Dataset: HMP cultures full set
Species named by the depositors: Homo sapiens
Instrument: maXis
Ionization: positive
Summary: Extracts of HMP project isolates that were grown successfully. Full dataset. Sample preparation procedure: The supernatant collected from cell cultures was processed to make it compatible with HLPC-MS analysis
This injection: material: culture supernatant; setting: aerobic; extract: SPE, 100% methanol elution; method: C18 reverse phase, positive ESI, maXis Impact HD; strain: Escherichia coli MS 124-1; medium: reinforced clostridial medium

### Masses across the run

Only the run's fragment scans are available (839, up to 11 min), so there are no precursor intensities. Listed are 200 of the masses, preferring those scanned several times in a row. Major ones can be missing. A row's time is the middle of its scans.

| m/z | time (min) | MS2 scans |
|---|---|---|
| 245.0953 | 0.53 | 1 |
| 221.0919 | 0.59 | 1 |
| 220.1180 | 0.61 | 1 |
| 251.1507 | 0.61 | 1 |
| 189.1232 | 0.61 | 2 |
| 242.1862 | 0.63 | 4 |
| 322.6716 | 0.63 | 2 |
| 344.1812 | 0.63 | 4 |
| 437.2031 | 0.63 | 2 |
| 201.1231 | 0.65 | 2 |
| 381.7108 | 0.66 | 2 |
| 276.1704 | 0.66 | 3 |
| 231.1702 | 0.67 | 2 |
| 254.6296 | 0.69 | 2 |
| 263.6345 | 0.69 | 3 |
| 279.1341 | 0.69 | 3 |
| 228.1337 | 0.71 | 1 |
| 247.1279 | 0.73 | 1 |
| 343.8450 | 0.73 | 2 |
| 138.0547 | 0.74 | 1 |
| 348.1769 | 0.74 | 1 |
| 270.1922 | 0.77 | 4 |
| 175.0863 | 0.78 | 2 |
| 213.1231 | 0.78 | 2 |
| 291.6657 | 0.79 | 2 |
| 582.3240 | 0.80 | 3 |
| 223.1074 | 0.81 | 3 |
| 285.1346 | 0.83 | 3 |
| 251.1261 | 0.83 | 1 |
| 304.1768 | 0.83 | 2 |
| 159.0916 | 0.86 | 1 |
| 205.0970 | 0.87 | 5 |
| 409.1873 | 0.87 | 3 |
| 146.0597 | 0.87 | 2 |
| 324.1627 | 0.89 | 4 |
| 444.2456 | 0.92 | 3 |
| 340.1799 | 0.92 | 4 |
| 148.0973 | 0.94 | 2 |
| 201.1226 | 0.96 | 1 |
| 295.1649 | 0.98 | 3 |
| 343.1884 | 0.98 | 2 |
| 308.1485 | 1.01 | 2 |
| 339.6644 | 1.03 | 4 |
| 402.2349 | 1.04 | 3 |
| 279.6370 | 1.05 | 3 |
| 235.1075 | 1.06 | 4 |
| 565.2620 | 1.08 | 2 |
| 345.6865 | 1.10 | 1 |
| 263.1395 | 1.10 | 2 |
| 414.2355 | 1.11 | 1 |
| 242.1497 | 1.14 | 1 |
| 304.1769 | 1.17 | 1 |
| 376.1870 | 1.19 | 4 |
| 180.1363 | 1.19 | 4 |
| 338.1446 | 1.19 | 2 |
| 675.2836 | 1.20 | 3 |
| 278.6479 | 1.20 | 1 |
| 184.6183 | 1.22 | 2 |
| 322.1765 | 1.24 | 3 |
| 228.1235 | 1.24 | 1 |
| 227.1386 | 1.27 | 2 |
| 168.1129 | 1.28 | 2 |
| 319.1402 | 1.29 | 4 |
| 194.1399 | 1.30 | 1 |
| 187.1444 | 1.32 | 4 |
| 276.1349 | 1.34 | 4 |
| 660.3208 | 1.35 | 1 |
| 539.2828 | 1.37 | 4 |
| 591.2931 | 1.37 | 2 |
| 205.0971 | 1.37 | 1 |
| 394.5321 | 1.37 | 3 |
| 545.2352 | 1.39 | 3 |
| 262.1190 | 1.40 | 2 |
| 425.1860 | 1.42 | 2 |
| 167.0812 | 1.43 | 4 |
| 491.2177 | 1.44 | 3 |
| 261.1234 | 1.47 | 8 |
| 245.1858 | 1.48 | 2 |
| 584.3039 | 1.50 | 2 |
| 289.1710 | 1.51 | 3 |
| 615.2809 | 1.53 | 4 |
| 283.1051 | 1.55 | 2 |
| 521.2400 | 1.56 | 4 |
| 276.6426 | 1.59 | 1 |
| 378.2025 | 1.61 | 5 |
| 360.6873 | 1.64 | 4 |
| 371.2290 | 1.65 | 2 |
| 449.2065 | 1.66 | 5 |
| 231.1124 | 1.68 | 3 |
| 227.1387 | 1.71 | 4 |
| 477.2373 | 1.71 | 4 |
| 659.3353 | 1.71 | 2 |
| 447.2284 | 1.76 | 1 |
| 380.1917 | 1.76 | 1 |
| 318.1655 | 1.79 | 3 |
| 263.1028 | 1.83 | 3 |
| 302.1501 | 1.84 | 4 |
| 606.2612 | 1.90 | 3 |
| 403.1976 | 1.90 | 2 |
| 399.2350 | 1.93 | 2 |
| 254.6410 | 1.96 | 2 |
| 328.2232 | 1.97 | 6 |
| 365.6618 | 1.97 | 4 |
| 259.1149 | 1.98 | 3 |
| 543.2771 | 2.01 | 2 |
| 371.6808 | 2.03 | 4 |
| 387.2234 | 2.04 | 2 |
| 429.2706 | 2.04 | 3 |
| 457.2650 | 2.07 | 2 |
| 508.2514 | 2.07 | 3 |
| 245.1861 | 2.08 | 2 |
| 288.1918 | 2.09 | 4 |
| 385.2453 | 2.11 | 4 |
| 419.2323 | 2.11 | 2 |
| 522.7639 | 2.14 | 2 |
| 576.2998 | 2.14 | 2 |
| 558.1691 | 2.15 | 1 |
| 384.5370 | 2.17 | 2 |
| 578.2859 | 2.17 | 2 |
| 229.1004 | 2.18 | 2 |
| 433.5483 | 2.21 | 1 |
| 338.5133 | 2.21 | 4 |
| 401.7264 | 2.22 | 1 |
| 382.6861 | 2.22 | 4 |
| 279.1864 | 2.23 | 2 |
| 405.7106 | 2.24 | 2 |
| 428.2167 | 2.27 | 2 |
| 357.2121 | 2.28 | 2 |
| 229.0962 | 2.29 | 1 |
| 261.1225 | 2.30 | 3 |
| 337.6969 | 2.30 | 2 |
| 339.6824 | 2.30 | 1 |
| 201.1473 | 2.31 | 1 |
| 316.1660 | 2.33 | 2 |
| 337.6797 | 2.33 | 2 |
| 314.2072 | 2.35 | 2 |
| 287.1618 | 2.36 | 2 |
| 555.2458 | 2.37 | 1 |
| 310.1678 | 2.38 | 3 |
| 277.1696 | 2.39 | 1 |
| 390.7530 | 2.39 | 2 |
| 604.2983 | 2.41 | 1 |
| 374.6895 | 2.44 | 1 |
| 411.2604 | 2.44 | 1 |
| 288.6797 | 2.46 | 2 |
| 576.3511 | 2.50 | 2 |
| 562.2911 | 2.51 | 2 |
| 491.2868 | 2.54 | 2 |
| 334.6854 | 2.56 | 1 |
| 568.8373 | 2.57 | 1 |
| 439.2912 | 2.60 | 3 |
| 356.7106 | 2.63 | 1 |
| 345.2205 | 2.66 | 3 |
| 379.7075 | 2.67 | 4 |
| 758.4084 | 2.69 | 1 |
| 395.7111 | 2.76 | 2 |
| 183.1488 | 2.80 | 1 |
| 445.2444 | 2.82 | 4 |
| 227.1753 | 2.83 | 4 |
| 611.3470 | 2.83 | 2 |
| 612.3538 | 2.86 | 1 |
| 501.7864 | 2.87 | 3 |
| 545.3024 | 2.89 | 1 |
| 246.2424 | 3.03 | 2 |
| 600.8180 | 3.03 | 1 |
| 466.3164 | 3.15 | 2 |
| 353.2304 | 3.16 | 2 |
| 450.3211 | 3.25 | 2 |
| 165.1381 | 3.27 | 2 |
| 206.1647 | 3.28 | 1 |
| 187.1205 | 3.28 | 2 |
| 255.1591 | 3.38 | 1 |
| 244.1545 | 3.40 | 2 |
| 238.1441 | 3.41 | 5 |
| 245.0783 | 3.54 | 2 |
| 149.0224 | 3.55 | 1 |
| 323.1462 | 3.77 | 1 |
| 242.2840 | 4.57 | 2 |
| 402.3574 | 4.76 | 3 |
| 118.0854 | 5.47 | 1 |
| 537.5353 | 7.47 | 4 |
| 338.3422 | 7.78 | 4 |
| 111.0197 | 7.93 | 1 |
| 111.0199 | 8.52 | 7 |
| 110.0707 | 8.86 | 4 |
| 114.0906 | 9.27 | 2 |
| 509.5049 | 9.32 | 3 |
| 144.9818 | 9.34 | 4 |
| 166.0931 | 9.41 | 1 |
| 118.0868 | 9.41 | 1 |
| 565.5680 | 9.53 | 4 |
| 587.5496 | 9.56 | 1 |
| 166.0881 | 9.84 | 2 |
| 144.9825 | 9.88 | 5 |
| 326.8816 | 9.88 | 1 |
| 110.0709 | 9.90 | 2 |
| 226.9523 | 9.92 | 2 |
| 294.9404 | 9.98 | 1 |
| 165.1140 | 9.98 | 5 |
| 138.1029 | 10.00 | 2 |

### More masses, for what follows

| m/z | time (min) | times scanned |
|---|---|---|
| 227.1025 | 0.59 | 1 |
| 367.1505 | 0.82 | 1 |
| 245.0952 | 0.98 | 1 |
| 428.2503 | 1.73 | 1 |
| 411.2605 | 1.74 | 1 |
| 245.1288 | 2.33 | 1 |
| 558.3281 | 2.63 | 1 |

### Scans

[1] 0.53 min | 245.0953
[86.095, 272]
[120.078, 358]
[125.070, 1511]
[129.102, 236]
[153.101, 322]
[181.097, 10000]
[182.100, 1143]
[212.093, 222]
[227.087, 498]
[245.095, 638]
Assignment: Tentatively Cyclo(L-Pro-OMet), C[S+]([O-])CCC1NC(=O)C2CCCN2C1=O or a related isomer (C10H16N2O3S, [M+H]+). Likely class: Carboxylic acids and derivatives.
Fragment ions: 125.070 = C6H9N2O+ | 181.097 = C9H13N2O2+ loss of CH4OS | 245.095 = C10H17N2O3S+ precursor

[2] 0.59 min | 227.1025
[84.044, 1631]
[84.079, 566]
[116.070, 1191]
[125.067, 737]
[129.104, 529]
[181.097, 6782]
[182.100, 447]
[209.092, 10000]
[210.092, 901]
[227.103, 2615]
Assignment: Tentatively Cyclo(Pro-Glu), O=C(O)CCC1NC(=O)C2CCCN2C1=O or a related isomer (C10H14N2O4, [M+H]+). Likely class: Carboxylic acids and derivatives. A better scan would help confirm this.
Fragment ions: 84.044 = C4H6NO+ | 116.070 = C5H10NO2+ | 181.097 = C9H13N2O2+ loss of CH2O2 | 209.092 = C10H13N2O3+ loss of H2O | 227.103 = C10H15N2O4+ precursor

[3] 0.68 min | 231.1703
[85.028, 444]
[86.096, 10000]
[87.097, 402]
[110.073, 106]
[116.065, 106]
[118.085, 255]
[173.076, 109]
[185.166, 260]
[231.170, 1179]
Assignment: Tentatively H-Ile-Val-OH, CCC(C)C(N)C(=O)NC(C(=O)O)C(C)C or a related isomer (C11H22N2O3, [M+H]+). Likely class: Carboxylic acids and derivatives.
Fragment ions: 85.028 = C4H5O2+ | 86.096 = C5H12N+ | 231.170 = C11H23N2O3+ precursor

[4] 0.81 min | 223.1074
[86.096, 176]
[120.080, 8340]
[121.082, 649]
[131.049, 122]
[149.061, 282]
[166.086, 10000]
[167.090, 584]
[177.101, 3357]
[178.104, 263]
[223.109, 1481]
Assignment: C11H14N2O3, seen as [M+H]+. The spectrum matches Glycyl-L-phenylalanine, NCC(=O)NC(Cc1ccccc1)C(=O)O (MSI level 2). Belongs to Organic acids and derivatives > Carboxylic acids and derivatives.
Fragment ions: 131.049 = C9H7O+ loss of C2H8N2O2 | 166.086 = C9H12NO2+ from *NC(Cc1ccccc1)C(=O)O | 177.101 = C10H13N2O+ loss of CH2O2 | 223.109 = C11H15N2O3+ precursor

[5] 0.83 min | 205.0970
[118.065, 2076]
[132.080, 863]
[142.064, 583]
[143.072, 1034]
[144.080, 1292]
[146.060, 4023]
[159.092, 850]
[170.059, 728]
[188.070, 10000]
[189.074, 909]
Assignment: [M+H]+, C11H12N2O2, C(N)(Cc1c[nH]c2ccccc12)C(=O)O, Tryptophan [level 2] Alternative with the same formula: O=C(O)CNCc1c[nH]c2ccccc12. Belongs to Indoles and derivatives.
Fragment ions: 118.065 = C8H8N+ loss of C3H5NO2 | 132.080 = C9H10N+ loss of C2H3NO2 | 142.064 = C10H8N+ loss of CH5NO2 | 143.072 = C10H9N+• | 144.080 = C10H10N+ loss of CH3NO2 | 146.060 = C9H8NO+ loss of C2H5NO | 159.092 = C10H11N2+ loss of CH2O2 | 170.059 = C11H8NO+ loss of H2O + NH3 | 188.070 = C11H10NO2+ loss of NH3

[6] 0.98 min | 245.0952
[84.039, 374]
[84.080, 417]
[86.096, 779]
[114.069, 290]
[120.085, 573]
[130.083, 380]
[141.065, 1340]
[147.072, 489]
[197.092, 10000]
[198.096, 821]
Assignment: Tentatively CSCCC1NC(=O)C2CC(O)CN2C1=O or a related isomer (C10H16N2O3S, [M+H]+). Likely class: Carboxylic acids and derivatives.
Fragment ions: 84.080 = C5H10N+ | 86.096 = C5H12N+ | 141.065 = C6H9N2O2+ | 197.092 = C9H13N2O3+ loss of CH4S

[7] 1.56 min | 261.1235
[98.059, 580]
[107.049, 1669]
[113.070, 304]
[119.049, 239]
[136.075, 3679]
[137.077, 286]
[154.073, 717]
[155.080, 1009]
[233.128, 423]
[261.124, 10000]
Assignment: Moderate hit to cyclo(tyrosyl-prolyl), O=C1C(Cc2ccc(O)cc2)N=C(O)C2CCCN12; C14H16N2O3 as [M+H]+. The formula is firmer than the structure. Compound class: Organic acids and derivatives > Carboxylic acids and derivatives.
Fragment ions: 98.059 = C5H8NO+ | 107.049 = C7H7O+ | 113.070 = C5H9N2O+ | 119.049 = C8H7O+ | 136.075 = C8H10NO+ | 154.073 = C7H10N2O2+• | 155.080 = C7H11N2O2+ | 233.128 = C13H17N2O2+ loss of CO | 261.124 = C14H17N2O3+ precursor

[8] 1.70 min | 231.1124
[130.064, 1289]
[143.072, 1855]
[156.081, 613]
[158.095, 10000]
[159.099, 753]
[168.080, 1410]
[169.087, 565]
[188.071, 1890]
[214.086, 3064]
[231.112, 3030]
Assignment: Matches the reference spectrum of Tetrahydroharman-3-carboxylic acid. Formula C13H14N2O2, ion [M+H]+, structure c1cccc2[nH]c3c(c12)CC(C(=O)O)NC3C. Compound class: Harmala alkaloids.
Fragment ions: 130.064 = C9H8N+ indolylmethyl (quinolinium) | 143.072 = C10H9N+• | 156.081 = C11H10N+ loss of C2H5NO2 | 158.095 = C11H12N+ loss of C2H3NO2 | 168.080 = C12H10N+ loss of CH5NO2 | 188.071 = C11H10NO2+ loss of C2H5N | 214.086 = C13H12NO2+ loss of NH3 | 231.112 = C13H15N2O2+ precursor

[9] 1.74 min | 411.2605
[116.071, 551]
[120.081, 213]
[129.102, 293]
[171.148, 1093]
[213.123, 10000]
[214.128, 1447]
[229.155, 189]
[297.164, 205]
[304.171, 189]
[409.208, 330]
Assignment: Likely CC(C)C(N)C(=O)NC(C(=O)N1CCCC1C(=O)N1CCCC1C(=O)O)C(C)C or a close isomer (C20H34N4O5, [M+H]+). Likely class: Polypeptides.
Fragment ions: 116.071 = C5H10NO2+ | 171.148 = C9H19N2O+ | 213.123 = C10H17N2O3+

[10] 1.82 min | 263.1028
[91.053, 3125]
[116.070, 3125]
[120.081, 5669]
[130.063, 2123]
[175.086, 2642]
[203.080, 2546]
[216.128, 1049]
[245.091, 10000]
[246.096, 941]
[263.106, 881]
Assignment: Tentatively O=C(O)CC1NC(=O)C(Cc2ccccc2)NC1=O or a related isomer (C13H14N2O4, [M+H]+). Likely class: Carboxylic acids and derivatives.
Fragment ions: 116.070 = C5H10NO2+ | 175.086 = C10H11N2O+ loss of C3H4O3 | 203.080 = C11H11N2O2+ loss of C2H4O2 | 245.091 = C13H13N2O3+ loss of H2O

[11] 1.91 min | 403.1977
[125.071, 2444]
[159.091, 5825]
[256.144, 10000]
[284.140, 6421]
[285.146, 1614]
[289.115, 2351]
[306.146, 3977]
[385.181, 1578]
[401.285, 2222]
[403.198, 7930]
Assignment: Tentatively CC(O)C(NC(=O)C(Cc1c[nH]c2ccccc12)NC(=O)C1CCCN1)C(=O)O or a related isomer (C20H26N4O5, [M+H]+). Likely class: Carboxylic acids and derivatives.
Fragment ions: 125.071 = C6H9N2O+ | 159.091 = C10H11N2+ | 256.144 = C15H18N3O+ | 284.140 = C16H18N3O2+ | 289.115 = C15H17N2O4+ | 403.198 = C20H27N4O5+ precursor

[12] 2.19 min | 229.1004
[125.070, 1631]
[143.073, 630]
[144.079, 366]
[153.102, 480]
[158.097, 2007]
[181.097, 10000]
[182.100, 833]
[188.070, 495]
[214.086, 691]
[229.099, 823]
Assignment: Tentatively cyclo(methionylpropyl), CSCCC1NC(=O)C2CCCN2C1=O or a related isomer (C10H16N2O2S, [M+H]+). Likely class: Carboxylic acids and derivatives.
Fragment ions: 125.070 = C6H9N2O+ | 153.102 = C8H13N2O+ loss of C2H4OS | 181.097 = C9H13N2O2+ loss of CH4S | 229.099 = C10H17N2O2S+ precursor

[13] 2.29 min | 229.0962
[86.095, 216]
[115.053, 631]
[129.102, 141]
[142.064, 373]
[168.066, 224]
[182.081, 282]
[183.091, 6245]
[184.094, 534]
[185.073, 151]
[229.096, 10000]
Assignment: Likely CC1=NC(C(=O)O)Cc2c1[nH]c1ccccc21 (C13H12N2O2, [M+H]+).
Ranked candidates for C13H12N2O2 [M+H]+: CC1=NC(C(=O)O)Cc2c1[nH]c1ccccc21 0.71 | other 0.29
Fragment ions: 115.053 = C9H7+ | 142.064 = C10H8N+ loss of C3H5NO2 | 183.091 = C12H11N2+ loss of CH2O2 | 229.096 = C13H13N2O2+ precursor

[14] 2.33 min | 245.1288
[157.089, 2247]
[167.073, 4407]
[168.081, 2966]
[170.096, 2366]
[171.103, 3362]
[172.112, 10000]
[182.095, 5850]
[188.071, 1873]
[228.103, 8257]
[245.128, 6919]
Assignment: Tentatively CC1(C)NC(C(=O)O)Cc2c1[nH]c1ccccc21 or a related isomer (C14H16N2O2, [M+H]+).
Ranked candidates for C14H16N2O2 [M+H]+: CC1(C)NC(C(=O)O)Cc2c1[nH]c1ccccc21 0.36 | CCC1NC(C(=O)O)Cc2c1[nH]c1ccccc21 0.18 | other 0.46
Fragment ions: 157.089 = C11H11N+• | 167.073 = C12H9N+• | 168.081 = C12H10N+ loss of C2H7NO2 | 170.096 = C12H12N+ loss of C2H5NO2 | 171.103 = C12H13N+• | 172.112 = C12H14N+ loss of C2H3NO2 | 182.095 = C13H12N+ loss of CH5NO2 | 188.071 = C11H10NO2+ loss of C3H7N | 228.103 = C14H14NO2+ loss of NH3 | 245.128 = C14H17N2O2+ precursor

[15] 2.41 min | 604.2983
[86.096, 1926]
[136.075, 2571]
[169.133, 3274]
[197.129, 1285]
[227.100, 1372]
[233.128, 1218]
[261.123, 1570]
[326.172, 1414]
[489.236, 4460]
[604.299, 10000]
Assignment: Tentatively beta-casochemotide-1, CC(C)C(NC(=O)C1CCCN1C(=O)C(N)Cc1ccc(O)cc1)C(=O)NC(CCC(=O)O)C(=O)N1CCCC1C(=O)O or a related isomer (C29H41N5O9, [M+H]+). Likely class: Polypeptides.
Fragment ions: 86.096 = C5H12N+ | 136.075 = C8H10NO+ | 169.133 = C9H17N2O+ | 197.129 = C10H17N2O2+ | 233.128 = C13H17N2O2+ | 261.123 = C14H17N2O3+

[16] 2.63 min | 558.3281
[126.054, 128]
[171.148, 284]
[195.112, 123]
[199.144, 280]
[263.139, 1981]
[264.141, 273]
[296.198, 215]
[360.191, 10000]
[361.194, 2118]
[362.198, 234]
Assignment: Likely CC(C)C(N)C(=O)NC(C(=O)N1CCCC1C(=O)N1CCCC1C(=O)NC(Cc1ccccc1)C(=O)O)C(C)C or a close isomer (C29H43N5O6, [M+H]+). Likely class: Polypeptides.
Fragment ions: 263.139 = C14H19N2O3+ | 360.191 = C19H26N3O4+

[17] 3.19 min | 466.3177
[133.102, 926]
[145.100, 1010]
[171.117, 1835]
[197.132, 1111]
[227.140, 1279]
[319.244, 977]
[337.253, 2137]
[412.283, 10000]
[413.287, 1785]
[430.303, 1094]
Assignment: [M+H]+ of C26H43NO6: glycocholic acid, CC(CCC(=O)NCC(=O)O)C1CCC2C3C(O)CC4CC(O)CCC4(C)C3CC(O)C12C, or an isomer much like it. Likely class: Steroids and steroid derivatives.
Ranked candidates for C26H43NO6 [M+H]+: glycocholic acid, CC(CCC(=O)NCC(=O)O)C1CCC2C3C(O)CC4CC(O)CCC4(C)C3CC(O)C12C 0.44 | CC(CCC(=O)NCC(=O)O)C1CCC2C3(O)CCC4CC(O)CCC4(C)C3CC(O)C12C 0.14 | glycohyocholic acid, CC(CCC(=O)NCC(=O)O)C1CCC2C3C(O)C(O)C4CC(O)CCC4(C)C3CCC12C 0.05 | CC(CCC(=O)O)C1CCC2C3C(O)CC4CC(O)CC(C(=O)CN)C4(C)C3CC(O)C12C 0.03 | other 0.34
Fragment ions: 133.102 = C10H13+ | 145.100 = C11H13+ | 171.117 = C13H15+ | 197.132 = C15H17+ | 337.253 = C24H33O+ | 412.283 = C26H38NO3+ loss of 3 H2O

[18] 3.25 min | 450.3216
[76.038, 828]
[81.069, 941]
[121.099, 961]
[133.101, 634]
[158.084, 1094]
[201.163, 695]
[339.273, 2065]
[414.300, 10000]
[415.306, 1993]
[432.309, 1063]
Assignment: [M+H]+ of C26H43NO5: Glycoursodeoxycholic acid, CC(CCC(=O)NCC(=O)O)C1CCC2C3C(O)CC4CC(O)CCC4(C)C3CCC12C, or an isomer much like it. Likely class: Steroids and steroid derivatives.
Ranked candidates for C26H43NO5 [M+H]+: Glycoursodeoxycholic acid, CC(CCC(=O)NCC(=O)O)C1CCC2C3C(O)CC4CC(O)CCC4(C)C3CCC12C 0.44 | Glycohyodeoxycholic acid, CC(CCC(=O)NCC(=O)O)C1CCC2C3CC(O)C4CC(O)CCC4(C)C3CCC12C 0.08 | glycodeoxycholic acid, CC(CCC(=O)NCC(=O)O)C1CCC2C3CCC4CC(O)CCC4(C)C3CC(O)C12C 0.06 | other 0.42
Fragment ions: 76.038 = C2H6NO2+ | 81.069 = C6H9+ | 133.101 = C10H13+ | 201.163 = C15H21+ | 414.300 = C26H40NO3+ loss of 2 H2O | 432.309 = C26H42NO4+ loss of H2O

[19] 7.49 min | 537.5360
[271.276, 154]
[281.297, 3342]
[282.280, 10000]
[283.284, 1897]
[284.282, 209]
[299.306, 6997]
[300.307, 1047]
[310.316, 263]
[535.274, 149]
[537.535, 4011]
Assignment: Tentatively N-[2-(hexadecanoylamino)ethyl]hexadecanamide, CCCCCCCCCCCCCCCC(=O)NCCNC(=O)CCCCCCCCCCCCCCC or a related isomer (C34H68N2O2, [M+H]+). Likely class: Fatty Acyls.
Fragment ions: 282.280 = C18H36NO+ | 299.306 = C18H39N2O+ | 537.535 = C34H69N2O2+ precursor

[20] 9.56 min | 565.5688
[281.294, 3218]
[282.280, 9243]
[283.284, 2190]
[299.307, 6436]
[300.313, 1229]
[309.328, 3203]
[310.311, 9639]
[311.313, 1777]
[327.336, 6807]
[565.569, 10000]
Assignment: Likely N-[2-(hexadecanoylamino)ethyl]octadecanamide, CCCCCCCCCCCCCCCCCC(=O)NCCNC(=O)CCCCCCCCCCCCCCC or a close isomer (C36H72N2O2, [M+H]+). Likely class: Fatty Acyls.
Fragment ions: 281.294 = C18H37N2+ | 282.280 = C18H36NO+ | 299.307 = C18H39N2O+ | 310.311 = C20H40NO+ | 327.336 = C20H43N2O+ | 565.569 = C36H73N2O2+ precursor

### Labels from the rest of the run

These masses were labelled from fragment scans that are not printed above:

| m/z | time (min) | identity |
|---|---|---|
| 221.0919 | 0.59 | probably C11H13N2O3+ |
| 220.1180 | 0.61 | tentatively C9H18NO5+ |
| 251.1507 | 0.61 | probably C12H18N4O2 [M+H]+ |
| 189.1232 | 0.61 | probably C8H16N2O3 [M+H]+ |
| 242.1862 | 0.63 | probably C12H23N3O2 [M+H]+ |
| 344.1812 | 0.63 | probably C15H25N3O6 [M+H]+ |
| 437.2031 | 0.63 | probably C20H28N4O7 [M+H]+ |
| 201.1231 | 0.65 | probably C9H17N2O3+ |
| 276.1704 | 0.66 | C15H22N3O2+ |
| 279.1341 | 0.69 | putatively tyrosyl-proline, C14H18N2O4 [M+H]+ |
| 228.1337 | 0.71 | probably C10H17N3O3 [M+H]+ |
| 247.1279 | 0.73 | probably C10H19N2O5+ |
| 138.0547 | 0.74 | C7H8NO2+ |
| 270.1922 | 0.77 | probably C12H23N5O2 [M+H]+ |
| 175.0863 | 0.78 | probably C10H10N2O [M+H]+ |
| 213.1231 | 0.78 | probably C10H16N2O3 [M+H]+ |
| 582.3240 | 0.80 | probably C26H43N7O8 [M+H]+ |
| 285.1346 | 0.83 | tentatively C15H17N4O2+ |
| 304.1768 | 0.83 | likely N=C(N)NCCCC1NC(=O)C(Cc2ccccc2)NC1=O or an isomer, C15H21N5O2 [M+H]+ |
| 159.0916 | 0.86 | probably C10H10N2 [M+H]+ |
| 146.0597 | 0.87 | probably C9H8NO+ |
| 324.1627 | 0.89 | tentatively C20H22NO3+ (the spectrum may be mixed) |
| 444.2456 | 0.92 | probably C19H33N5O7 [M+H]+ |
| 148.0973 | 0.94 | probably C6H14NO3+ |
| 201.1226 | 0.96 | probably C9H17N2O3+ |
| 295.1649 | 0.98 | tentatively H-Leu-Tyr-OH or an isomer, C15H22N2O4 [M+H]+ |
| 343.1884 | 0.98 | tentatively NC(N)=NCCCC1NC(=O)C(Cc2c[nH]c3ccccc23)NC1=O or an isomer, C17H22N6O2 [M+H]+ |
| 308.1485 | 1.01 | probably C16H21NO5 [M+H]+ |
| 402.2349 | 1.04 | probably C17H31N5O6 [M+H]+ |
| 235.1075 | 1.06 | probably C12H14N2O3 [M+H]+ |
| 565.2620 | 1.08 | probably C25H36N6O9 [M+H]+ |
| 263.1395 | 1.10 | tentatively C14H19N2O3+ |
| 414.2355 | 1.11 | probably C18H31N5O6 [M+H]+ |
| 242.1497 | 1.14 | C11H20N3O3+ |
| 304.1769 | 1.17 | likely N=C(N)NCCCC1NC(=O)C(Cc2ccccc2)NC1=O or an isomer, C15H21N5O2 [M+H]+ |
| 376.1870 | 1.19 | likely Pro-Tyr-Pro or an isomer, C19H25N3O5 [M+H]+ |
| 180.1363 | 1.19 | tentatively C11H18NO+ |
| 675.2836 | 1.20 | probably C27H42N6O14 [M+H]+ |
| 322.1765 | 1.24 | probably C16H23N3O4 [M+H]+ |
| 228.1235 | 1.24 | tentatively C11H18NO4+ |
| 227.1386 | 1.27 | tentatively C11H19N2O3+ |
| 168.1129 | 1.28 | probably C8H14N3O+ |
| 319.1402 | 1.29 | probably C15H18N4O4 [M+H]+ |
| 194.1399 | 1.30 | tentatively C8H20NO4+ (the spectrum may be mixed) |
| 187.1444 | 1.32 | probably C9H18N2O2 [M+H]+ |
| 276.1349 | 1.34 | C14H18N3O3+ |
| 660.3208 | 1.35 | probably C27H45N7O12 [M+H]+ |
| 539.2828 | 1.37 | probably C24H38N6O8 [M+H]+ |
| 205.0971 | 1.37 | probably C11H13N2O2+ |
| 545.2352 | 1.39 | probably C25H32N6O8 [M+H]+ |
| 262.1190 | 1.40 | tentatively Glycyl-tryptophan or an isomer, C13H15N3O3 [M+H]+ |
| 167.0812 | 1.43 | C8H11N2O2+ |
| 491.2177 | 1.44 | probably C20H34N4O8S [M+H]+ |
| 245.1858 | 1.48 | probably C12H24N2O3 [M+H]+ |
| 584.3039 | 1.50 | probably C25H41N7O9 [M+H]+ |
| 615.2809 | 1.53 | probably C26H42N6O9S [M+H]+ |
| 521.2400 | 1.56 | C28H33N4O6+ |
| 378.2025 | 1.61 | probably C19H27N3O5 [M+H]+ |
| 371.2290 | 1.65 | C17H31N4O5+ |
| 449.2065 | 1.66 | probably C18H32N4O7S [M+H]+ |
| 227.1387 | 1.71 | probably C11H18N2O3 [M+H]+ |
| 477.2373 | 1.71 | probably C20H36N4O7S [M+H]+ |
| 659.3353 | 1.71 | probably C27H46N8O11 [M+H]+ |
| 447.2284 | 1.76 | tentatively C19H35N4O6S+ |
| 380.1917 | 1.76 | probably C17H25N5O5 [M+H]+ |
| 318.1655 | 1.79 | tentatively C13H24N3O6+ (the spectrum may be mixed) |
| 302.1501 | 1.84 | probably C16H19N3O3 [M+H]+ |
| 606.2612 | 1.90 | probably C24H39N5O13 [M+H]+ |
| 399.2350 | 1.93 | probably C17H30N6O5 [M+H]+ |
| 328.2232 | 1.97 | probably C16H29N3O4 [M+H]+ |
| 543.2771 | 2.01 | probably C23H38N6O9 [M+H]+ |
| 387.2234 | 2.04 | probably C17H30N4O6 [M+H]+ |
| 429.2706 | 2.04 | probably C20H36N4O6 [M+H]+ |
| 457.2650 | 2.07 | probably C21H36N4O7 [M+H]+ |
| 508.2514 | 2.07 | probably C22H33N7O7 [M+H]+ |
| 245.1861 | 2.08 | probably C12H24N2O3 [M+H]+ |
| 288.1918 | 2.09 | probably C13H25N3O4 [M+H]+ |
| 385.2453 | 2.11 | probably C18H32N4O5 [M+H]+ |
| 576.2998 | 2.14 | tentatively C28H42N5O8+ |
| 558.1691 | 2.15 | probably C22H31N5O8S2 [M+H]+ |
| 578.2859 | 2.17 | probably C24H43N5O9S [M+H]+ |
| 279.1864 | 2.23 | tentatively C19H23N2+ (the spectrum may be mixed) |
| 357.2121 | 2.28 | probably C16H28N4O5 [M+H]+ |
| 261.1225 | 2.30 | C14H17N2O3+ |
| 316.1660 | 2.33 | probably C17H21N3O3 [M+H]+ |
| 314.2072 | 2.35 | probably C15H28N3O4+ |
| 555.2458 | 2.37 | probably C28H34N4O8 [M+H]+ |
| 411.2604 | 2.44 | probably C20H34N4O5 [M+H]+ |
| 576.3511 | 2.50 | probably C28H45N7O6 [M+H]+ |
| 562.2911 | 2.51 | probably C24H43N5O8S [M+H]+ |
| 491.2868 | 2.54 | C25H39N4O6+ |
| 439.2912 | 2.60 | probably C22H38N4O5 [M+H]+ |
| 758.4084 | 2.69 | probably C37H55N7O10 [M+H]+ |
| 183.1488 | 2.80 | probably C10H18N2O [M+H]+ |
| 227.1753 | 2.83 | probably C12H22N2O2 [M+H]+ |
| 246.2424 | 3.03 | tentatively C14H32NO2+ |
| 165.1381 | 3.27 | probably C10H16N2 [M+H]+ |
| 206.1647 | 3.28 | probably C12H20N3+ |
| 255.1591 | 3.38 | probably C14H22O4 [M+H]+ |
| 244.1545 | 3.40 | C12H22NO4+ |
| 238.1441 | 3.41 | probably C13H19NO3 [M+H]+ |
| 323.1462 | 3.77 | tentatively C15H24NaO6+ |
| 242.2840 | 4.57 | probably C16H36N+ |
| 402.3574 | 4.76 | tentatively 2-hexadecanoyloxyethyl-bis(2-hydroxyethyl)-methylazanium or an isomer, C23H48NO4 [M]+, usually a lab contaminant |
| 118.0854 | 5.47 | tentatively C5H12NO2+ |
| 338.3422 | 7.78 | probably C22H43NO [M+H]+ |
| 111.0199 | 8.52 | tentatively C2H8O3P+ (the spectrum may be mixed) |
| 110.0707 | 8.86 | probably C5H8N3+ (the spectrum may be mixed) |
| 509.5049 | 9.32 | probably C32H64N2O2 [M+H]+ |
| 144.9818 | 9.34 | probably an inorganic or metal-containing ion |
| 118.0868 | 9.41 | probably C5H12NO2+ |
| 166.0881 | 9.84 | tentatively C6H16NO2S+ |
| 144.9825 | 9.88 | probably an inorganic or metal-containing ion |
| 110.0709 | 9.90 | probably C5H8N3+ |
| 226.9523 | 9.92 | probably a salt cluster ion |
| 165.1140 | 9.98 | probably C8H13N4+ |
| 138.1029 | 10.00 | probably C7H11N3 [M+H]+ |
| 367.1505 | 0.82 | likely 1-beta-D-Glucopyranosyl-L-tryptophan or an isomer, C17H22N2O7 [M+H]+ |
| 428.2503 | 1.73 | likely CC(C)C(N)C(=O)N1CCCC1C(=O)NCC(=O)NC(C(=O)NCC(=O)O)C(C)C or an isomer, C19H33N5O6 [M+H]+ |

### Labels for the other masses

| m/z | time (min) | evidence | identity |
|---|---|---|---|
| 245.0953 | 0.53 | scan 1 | tentatively Cyclo(L-Pro-OMet) or an isomer, C10H16N2O3S [M+H]+ |
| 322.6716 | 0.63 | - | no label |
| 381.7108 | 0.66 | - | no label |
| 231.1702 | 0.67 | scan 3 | tentatively H-Ile-Val-OH or an isomer, C11H22N2O3 [M+H]+ |
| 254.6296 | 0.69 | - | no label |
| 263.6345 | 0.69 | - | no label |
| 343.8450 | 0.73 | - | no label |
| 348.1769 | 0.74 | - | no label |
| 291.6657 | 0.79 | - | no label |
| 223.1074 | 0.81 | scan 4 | putatively Glycyl-L-phenylalanine, C11H14N2O3 [M+H]+ |
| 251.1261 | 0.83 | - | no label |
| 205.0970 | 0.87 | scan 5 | putatively Tryptophan or an isomer, C11H12N2O2 [M+H]+ |
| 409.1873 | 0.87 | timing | probably [2M+H]+ of the molecule that gives 205.0970 (putatively Tryptophan or an isomer) |
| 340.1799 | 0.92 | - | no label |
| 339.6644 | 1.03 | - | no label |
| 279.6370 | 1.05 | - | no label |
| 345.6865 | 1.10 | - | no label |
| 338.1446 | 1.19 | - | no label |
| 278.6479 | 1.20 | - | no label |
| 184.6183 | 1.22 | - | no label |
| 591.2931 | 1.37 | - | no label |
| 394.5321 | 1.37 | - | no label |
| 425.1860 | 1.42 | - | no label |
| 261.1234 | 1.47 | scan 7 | tentatively cyclo(tyrosyl-prolyl) or an isomer, C14H16N2O3 [M+H]+ |
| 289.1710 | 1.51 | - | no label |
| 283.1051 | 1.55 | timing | probably [M+Na]+ of the molecule that gives 261.1234 (tentatively cyclo(tyrosyl-prolyl) or an isomer) |
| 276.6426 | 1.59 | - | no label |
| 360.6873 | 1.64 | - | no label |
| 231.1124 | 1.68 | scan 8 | putatively Tetrahydroharman-3-carboxylic acid, C13H14N2O2 [M+H]+ |
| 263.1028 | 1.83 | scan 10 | tentatively O=C(O)CC1NC(=O)C(Cc2ccccc2)NC1=O or an isomer, C13H14N2O4 [M+H]+ |
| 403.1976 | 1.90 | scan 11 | tentatively CC(O)C(NC(=O)C(Cc1c[nH]c2ccccc12)NC(=O)C1CCCN1)C(=O)O or an isomer, C20H26N4O5 [M+H]+ |
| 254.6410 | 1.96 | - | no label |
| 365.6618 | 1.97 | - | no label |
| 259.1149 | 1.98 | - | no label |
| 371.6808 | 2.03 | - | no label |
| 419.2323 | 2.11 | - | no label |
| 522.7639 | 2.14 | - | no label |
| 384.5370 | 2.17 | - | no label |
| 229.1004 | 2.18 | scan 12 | tentatively cyclo(methionylpropyl) or an isomer, C10H16N2O2S [M+H]+ |
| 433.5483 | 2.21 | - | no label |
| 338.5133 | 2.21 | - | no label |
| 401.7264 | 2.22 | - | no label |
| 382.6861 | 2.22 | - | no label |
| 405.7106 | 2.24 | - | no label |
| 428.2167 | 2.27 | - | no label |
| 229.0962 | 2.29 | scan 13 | likely CC1=NC(C(=O)O)Cc2c1[nH]c1ccccc21, C13H12N2O2 [M+H]+ |
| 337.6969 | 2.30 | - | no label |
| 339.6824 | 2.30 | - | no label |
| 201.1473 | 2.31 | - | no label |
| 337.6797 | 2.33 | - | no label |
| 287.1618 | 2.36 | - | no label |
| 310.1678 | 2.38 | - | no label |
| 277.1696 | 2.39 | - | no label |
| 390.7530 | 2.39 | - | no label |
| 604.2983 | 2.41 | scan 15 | tentatively beta-casochemotide-1 or an isomer, C29H41N5O9 [M+H]+ |
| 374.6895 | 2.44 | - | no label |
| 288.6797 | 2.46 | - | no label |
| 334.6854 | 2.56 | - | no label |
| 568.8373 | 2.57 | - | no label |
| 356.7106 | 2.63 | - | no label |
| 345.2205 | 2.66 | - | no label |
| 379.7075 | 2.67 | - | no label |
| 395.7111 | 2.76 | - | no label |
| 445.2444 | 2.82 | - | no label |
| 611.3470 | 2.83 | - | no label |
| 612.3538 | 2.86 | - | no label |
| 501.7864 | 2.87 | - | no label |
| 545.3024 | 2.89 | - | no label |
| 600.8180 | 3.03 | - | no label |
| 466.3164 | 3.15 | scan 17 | glycocholic acid or an isomer, C26H43NO6 [M+H]+ |
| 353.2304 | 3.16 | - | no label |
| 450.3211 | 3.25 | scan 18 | Glycoursodeoxycholic acid or an isomer, C26H43NO5 [M+H]+ |
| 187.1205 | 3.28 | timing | probably [M+Na]+ of the molecule that gives 165.1381 (C10H16N2) |
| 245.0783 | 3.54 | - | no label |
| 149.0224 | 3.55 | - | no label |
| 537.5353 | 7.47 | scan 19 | tentatively N-[2-(hexadecanoylamino)ethyl]hexadecanamide or an isomer, C34H68N2O2 [M+H]+, usually a lab contaminant |
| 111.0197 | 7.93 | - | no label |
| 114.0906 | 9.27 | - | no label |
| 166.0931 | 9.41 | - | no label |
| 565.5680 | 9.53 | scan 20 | likely N-[2-(hexadecanoylamino)ethyl]octadecanamide or an isomer, C36H72N2O2 [M+H]+, usually a lab contaminant |
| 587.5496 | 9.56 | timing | probably [M+Na]+ of the molecule that gives 565.5680 (likely N-[2-(hexadecanoylamino)ethyl]octadecanamide or an isomer), usually a lab contaminant |
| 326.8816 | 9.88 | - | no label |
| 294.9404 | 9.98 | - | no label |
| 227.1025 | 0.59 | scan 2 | tentatively Cyclo(Pro-Glu) or an isomer, C10H14N2O4 [M+H]+ |
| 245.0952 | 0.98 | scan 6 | tentatively CSCCC1NC(=O)C2CC(O)CN2C1=O or an isomer, C10H16N2O3S [M+H]+ |
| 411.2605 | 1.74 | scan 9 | likely CC(C)C(N)C(=O)NC(C(=O)N1CCCC1C(=O)N1CCCC1C(=O)O)C(C)C or an isomer, C20H34N4O5 [M+H]+ |
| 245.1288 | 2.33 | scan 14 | tentatively CC1(C)NC(C(=O)O)Cc2c1[nH]c1ccccc21 or an isomer, C14H16N2O2 [M+H]+ |
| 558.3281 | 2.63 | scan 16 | likely CC(C)C(N)C(=O)NC(C(=O)N1CCCC1C(=O)N1CCCC1C(=O)NC(Cc1ccccc1)C(=O)O)C(C)C or an isomer, C29H43N5O6 [M+H]+ |

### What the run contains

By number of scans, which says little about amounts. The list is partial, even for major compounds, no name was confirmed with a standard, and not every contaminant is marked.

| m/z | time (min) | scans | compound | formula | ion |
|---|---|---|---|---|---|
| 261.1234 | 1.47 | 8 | tentatively cyclo(tyrosyl-prolyl) or an isomer | C14H16N2O3 | [M+H]+ |
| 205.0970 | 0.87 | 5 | putatively Tryptophan or an isomer | C11H12N2O2 | [M+H]+ |
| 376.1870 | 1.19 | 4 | likely Pro-Tyr-Pro or an isomer | C19H25N3O5 | [M+H]+ |
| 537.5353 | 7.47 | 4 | tentatively N-[2-(hexadecanoylamino)ethyl]hexadecanamide or an isomer, usually a lab contaminant | C34H68N2O2 | [M+H]+ |
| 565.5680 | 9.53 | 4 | likely N-[2-(hexadecanoylamino)ethyl]octadecanamide or an isomer, usually a lab contaminant | C36H72N2O2 | [M+H]+ |
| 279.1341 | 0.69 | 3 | putatively tyrosyl-proline | C14H18N2O4 | [M+H]+ |
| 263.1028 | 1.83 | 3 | tentatively O=C(O)CC1NC(=O)C(Cc2ccccc2)NC1=O or an isomer | C13H14N2O4 | [M+H]+ |
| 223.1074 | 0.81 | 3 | putatively Glycyl-L-phenylalanine | C11H14N2O3 | [M+H]+ |
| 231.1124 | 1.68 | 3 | putatively Tetrahydroharman-3-carboxylic acid | C13H14N2O2 | [M+H]+ |
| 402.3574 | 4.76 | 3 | tentatively 2-hexadecanoyloxyethyl-bis(2-hydroxyethyl)-methylazanium or an isomer, usually a lab contaminant | C23H48NO4 | [M]+ |
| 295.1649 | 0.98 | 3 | tentatively H-Leu-Tyr-OH or an isomer | C15H22N2O4 | [M+H]+ |
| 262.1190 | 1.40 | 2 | tentatively Glycyl-tryptophan or an isomer | C13H15N3O3 | [M+H]+ |
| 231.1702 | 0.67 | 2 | tentatively H-Ile-Val-OH or an isomer | C11H22N2O3 | [M+H]+ |
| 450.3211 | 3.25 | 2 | Glycoursodeoxycholic acid or an isomer | C26H43NO5 | [M+H]+ |
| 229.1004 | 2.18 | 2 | tentatively cyclo(methionylpropyl) or an isomer | C10H16N2O2S | [M+H]+ |
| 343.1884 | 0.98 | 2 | tentatively NC(N)=NCCCC1NC(=O)C(Cc2c[nH]c3ccccc23)NC1=O or an isomer | C17H22N6O2 | [M+H]+ |
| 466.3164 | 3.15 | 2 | glycocholic acid or an isomer | C26H43NO6 | [M+H]+ |
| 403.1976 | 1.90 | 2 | tentatively CC(O)C(NC(=O)C(Cc1c[nH]c2ccccc12)NC(=O)C1CCCN1)C(=O)O or an isomer | C20H26N4O5 | [M+H]+ |
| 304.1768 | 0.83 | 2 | likely N=C(N)NCCCC1NC(=O)C(Cc2ccccc2)NC1=O or an isomer | C15H21N5O2 | [M+H]+ |
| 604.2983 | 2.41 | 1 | tentatively beta-casochemotide-1 or an isomer | C29H41N5O9 | [M+H]+ |
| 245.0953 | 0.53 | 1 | tentatively Cyclo(L-Pro-OMet) or an isomer | C10H16N2O3S | [M+H]+ |
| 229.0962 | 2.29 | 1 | likely CC1=NC(C(=O)O)Cc2c1[nH]c1ccccc21 | C13H12N2O2 | [M+H]+ |
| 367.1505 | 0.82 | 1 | likely 1-beta-D-Glucopyranosyl-L-tryptophan or an isomer | C17H22N2O7 | [M+H]+ |
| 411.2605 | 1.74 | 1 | likely CC(C)C(N)C(=O)NC(C(=O)N1CCCC1C(=O)N1CCCC1C(=O)O)C(C)C or an isomer | C20H34N4O5 | [M+H]+ |
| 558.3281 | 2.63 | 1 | likely CC(C)C(N)C(=O)NC(C(=O)N1CCCC1C(=O)N1CCCC1C(=O)NC(Cc1ccccc1)C(=O)O)C(C)C or an isomer | C29H43N5O6 | [M+H]+ |
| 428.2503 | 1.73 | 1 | likely CC(C)C(N)C(=O)N1CCCC1C(=O)NCC(=O)NC(C(=O)NCC(=O)O)C(C)C or an isomer | C19H33N5O6 | [M+H]+ |
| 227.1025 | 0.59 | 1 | tentatively Cyclo(Pro-Glu) or an isomer | C10H14N2O4 | [M+H]+ |
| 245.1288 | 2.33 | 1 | tentatively CC1(C)NC(C(=O)O)Cc2c1[nH]c1ccccc21 or an isomer | C14H16N2O2 | [M+H]+ |
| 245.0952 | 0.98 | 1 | tentatively CSCCC1NC(=O)C2CC(O)CN2C1=O or an isomer | C10H16N2O3S | [M+H]+ |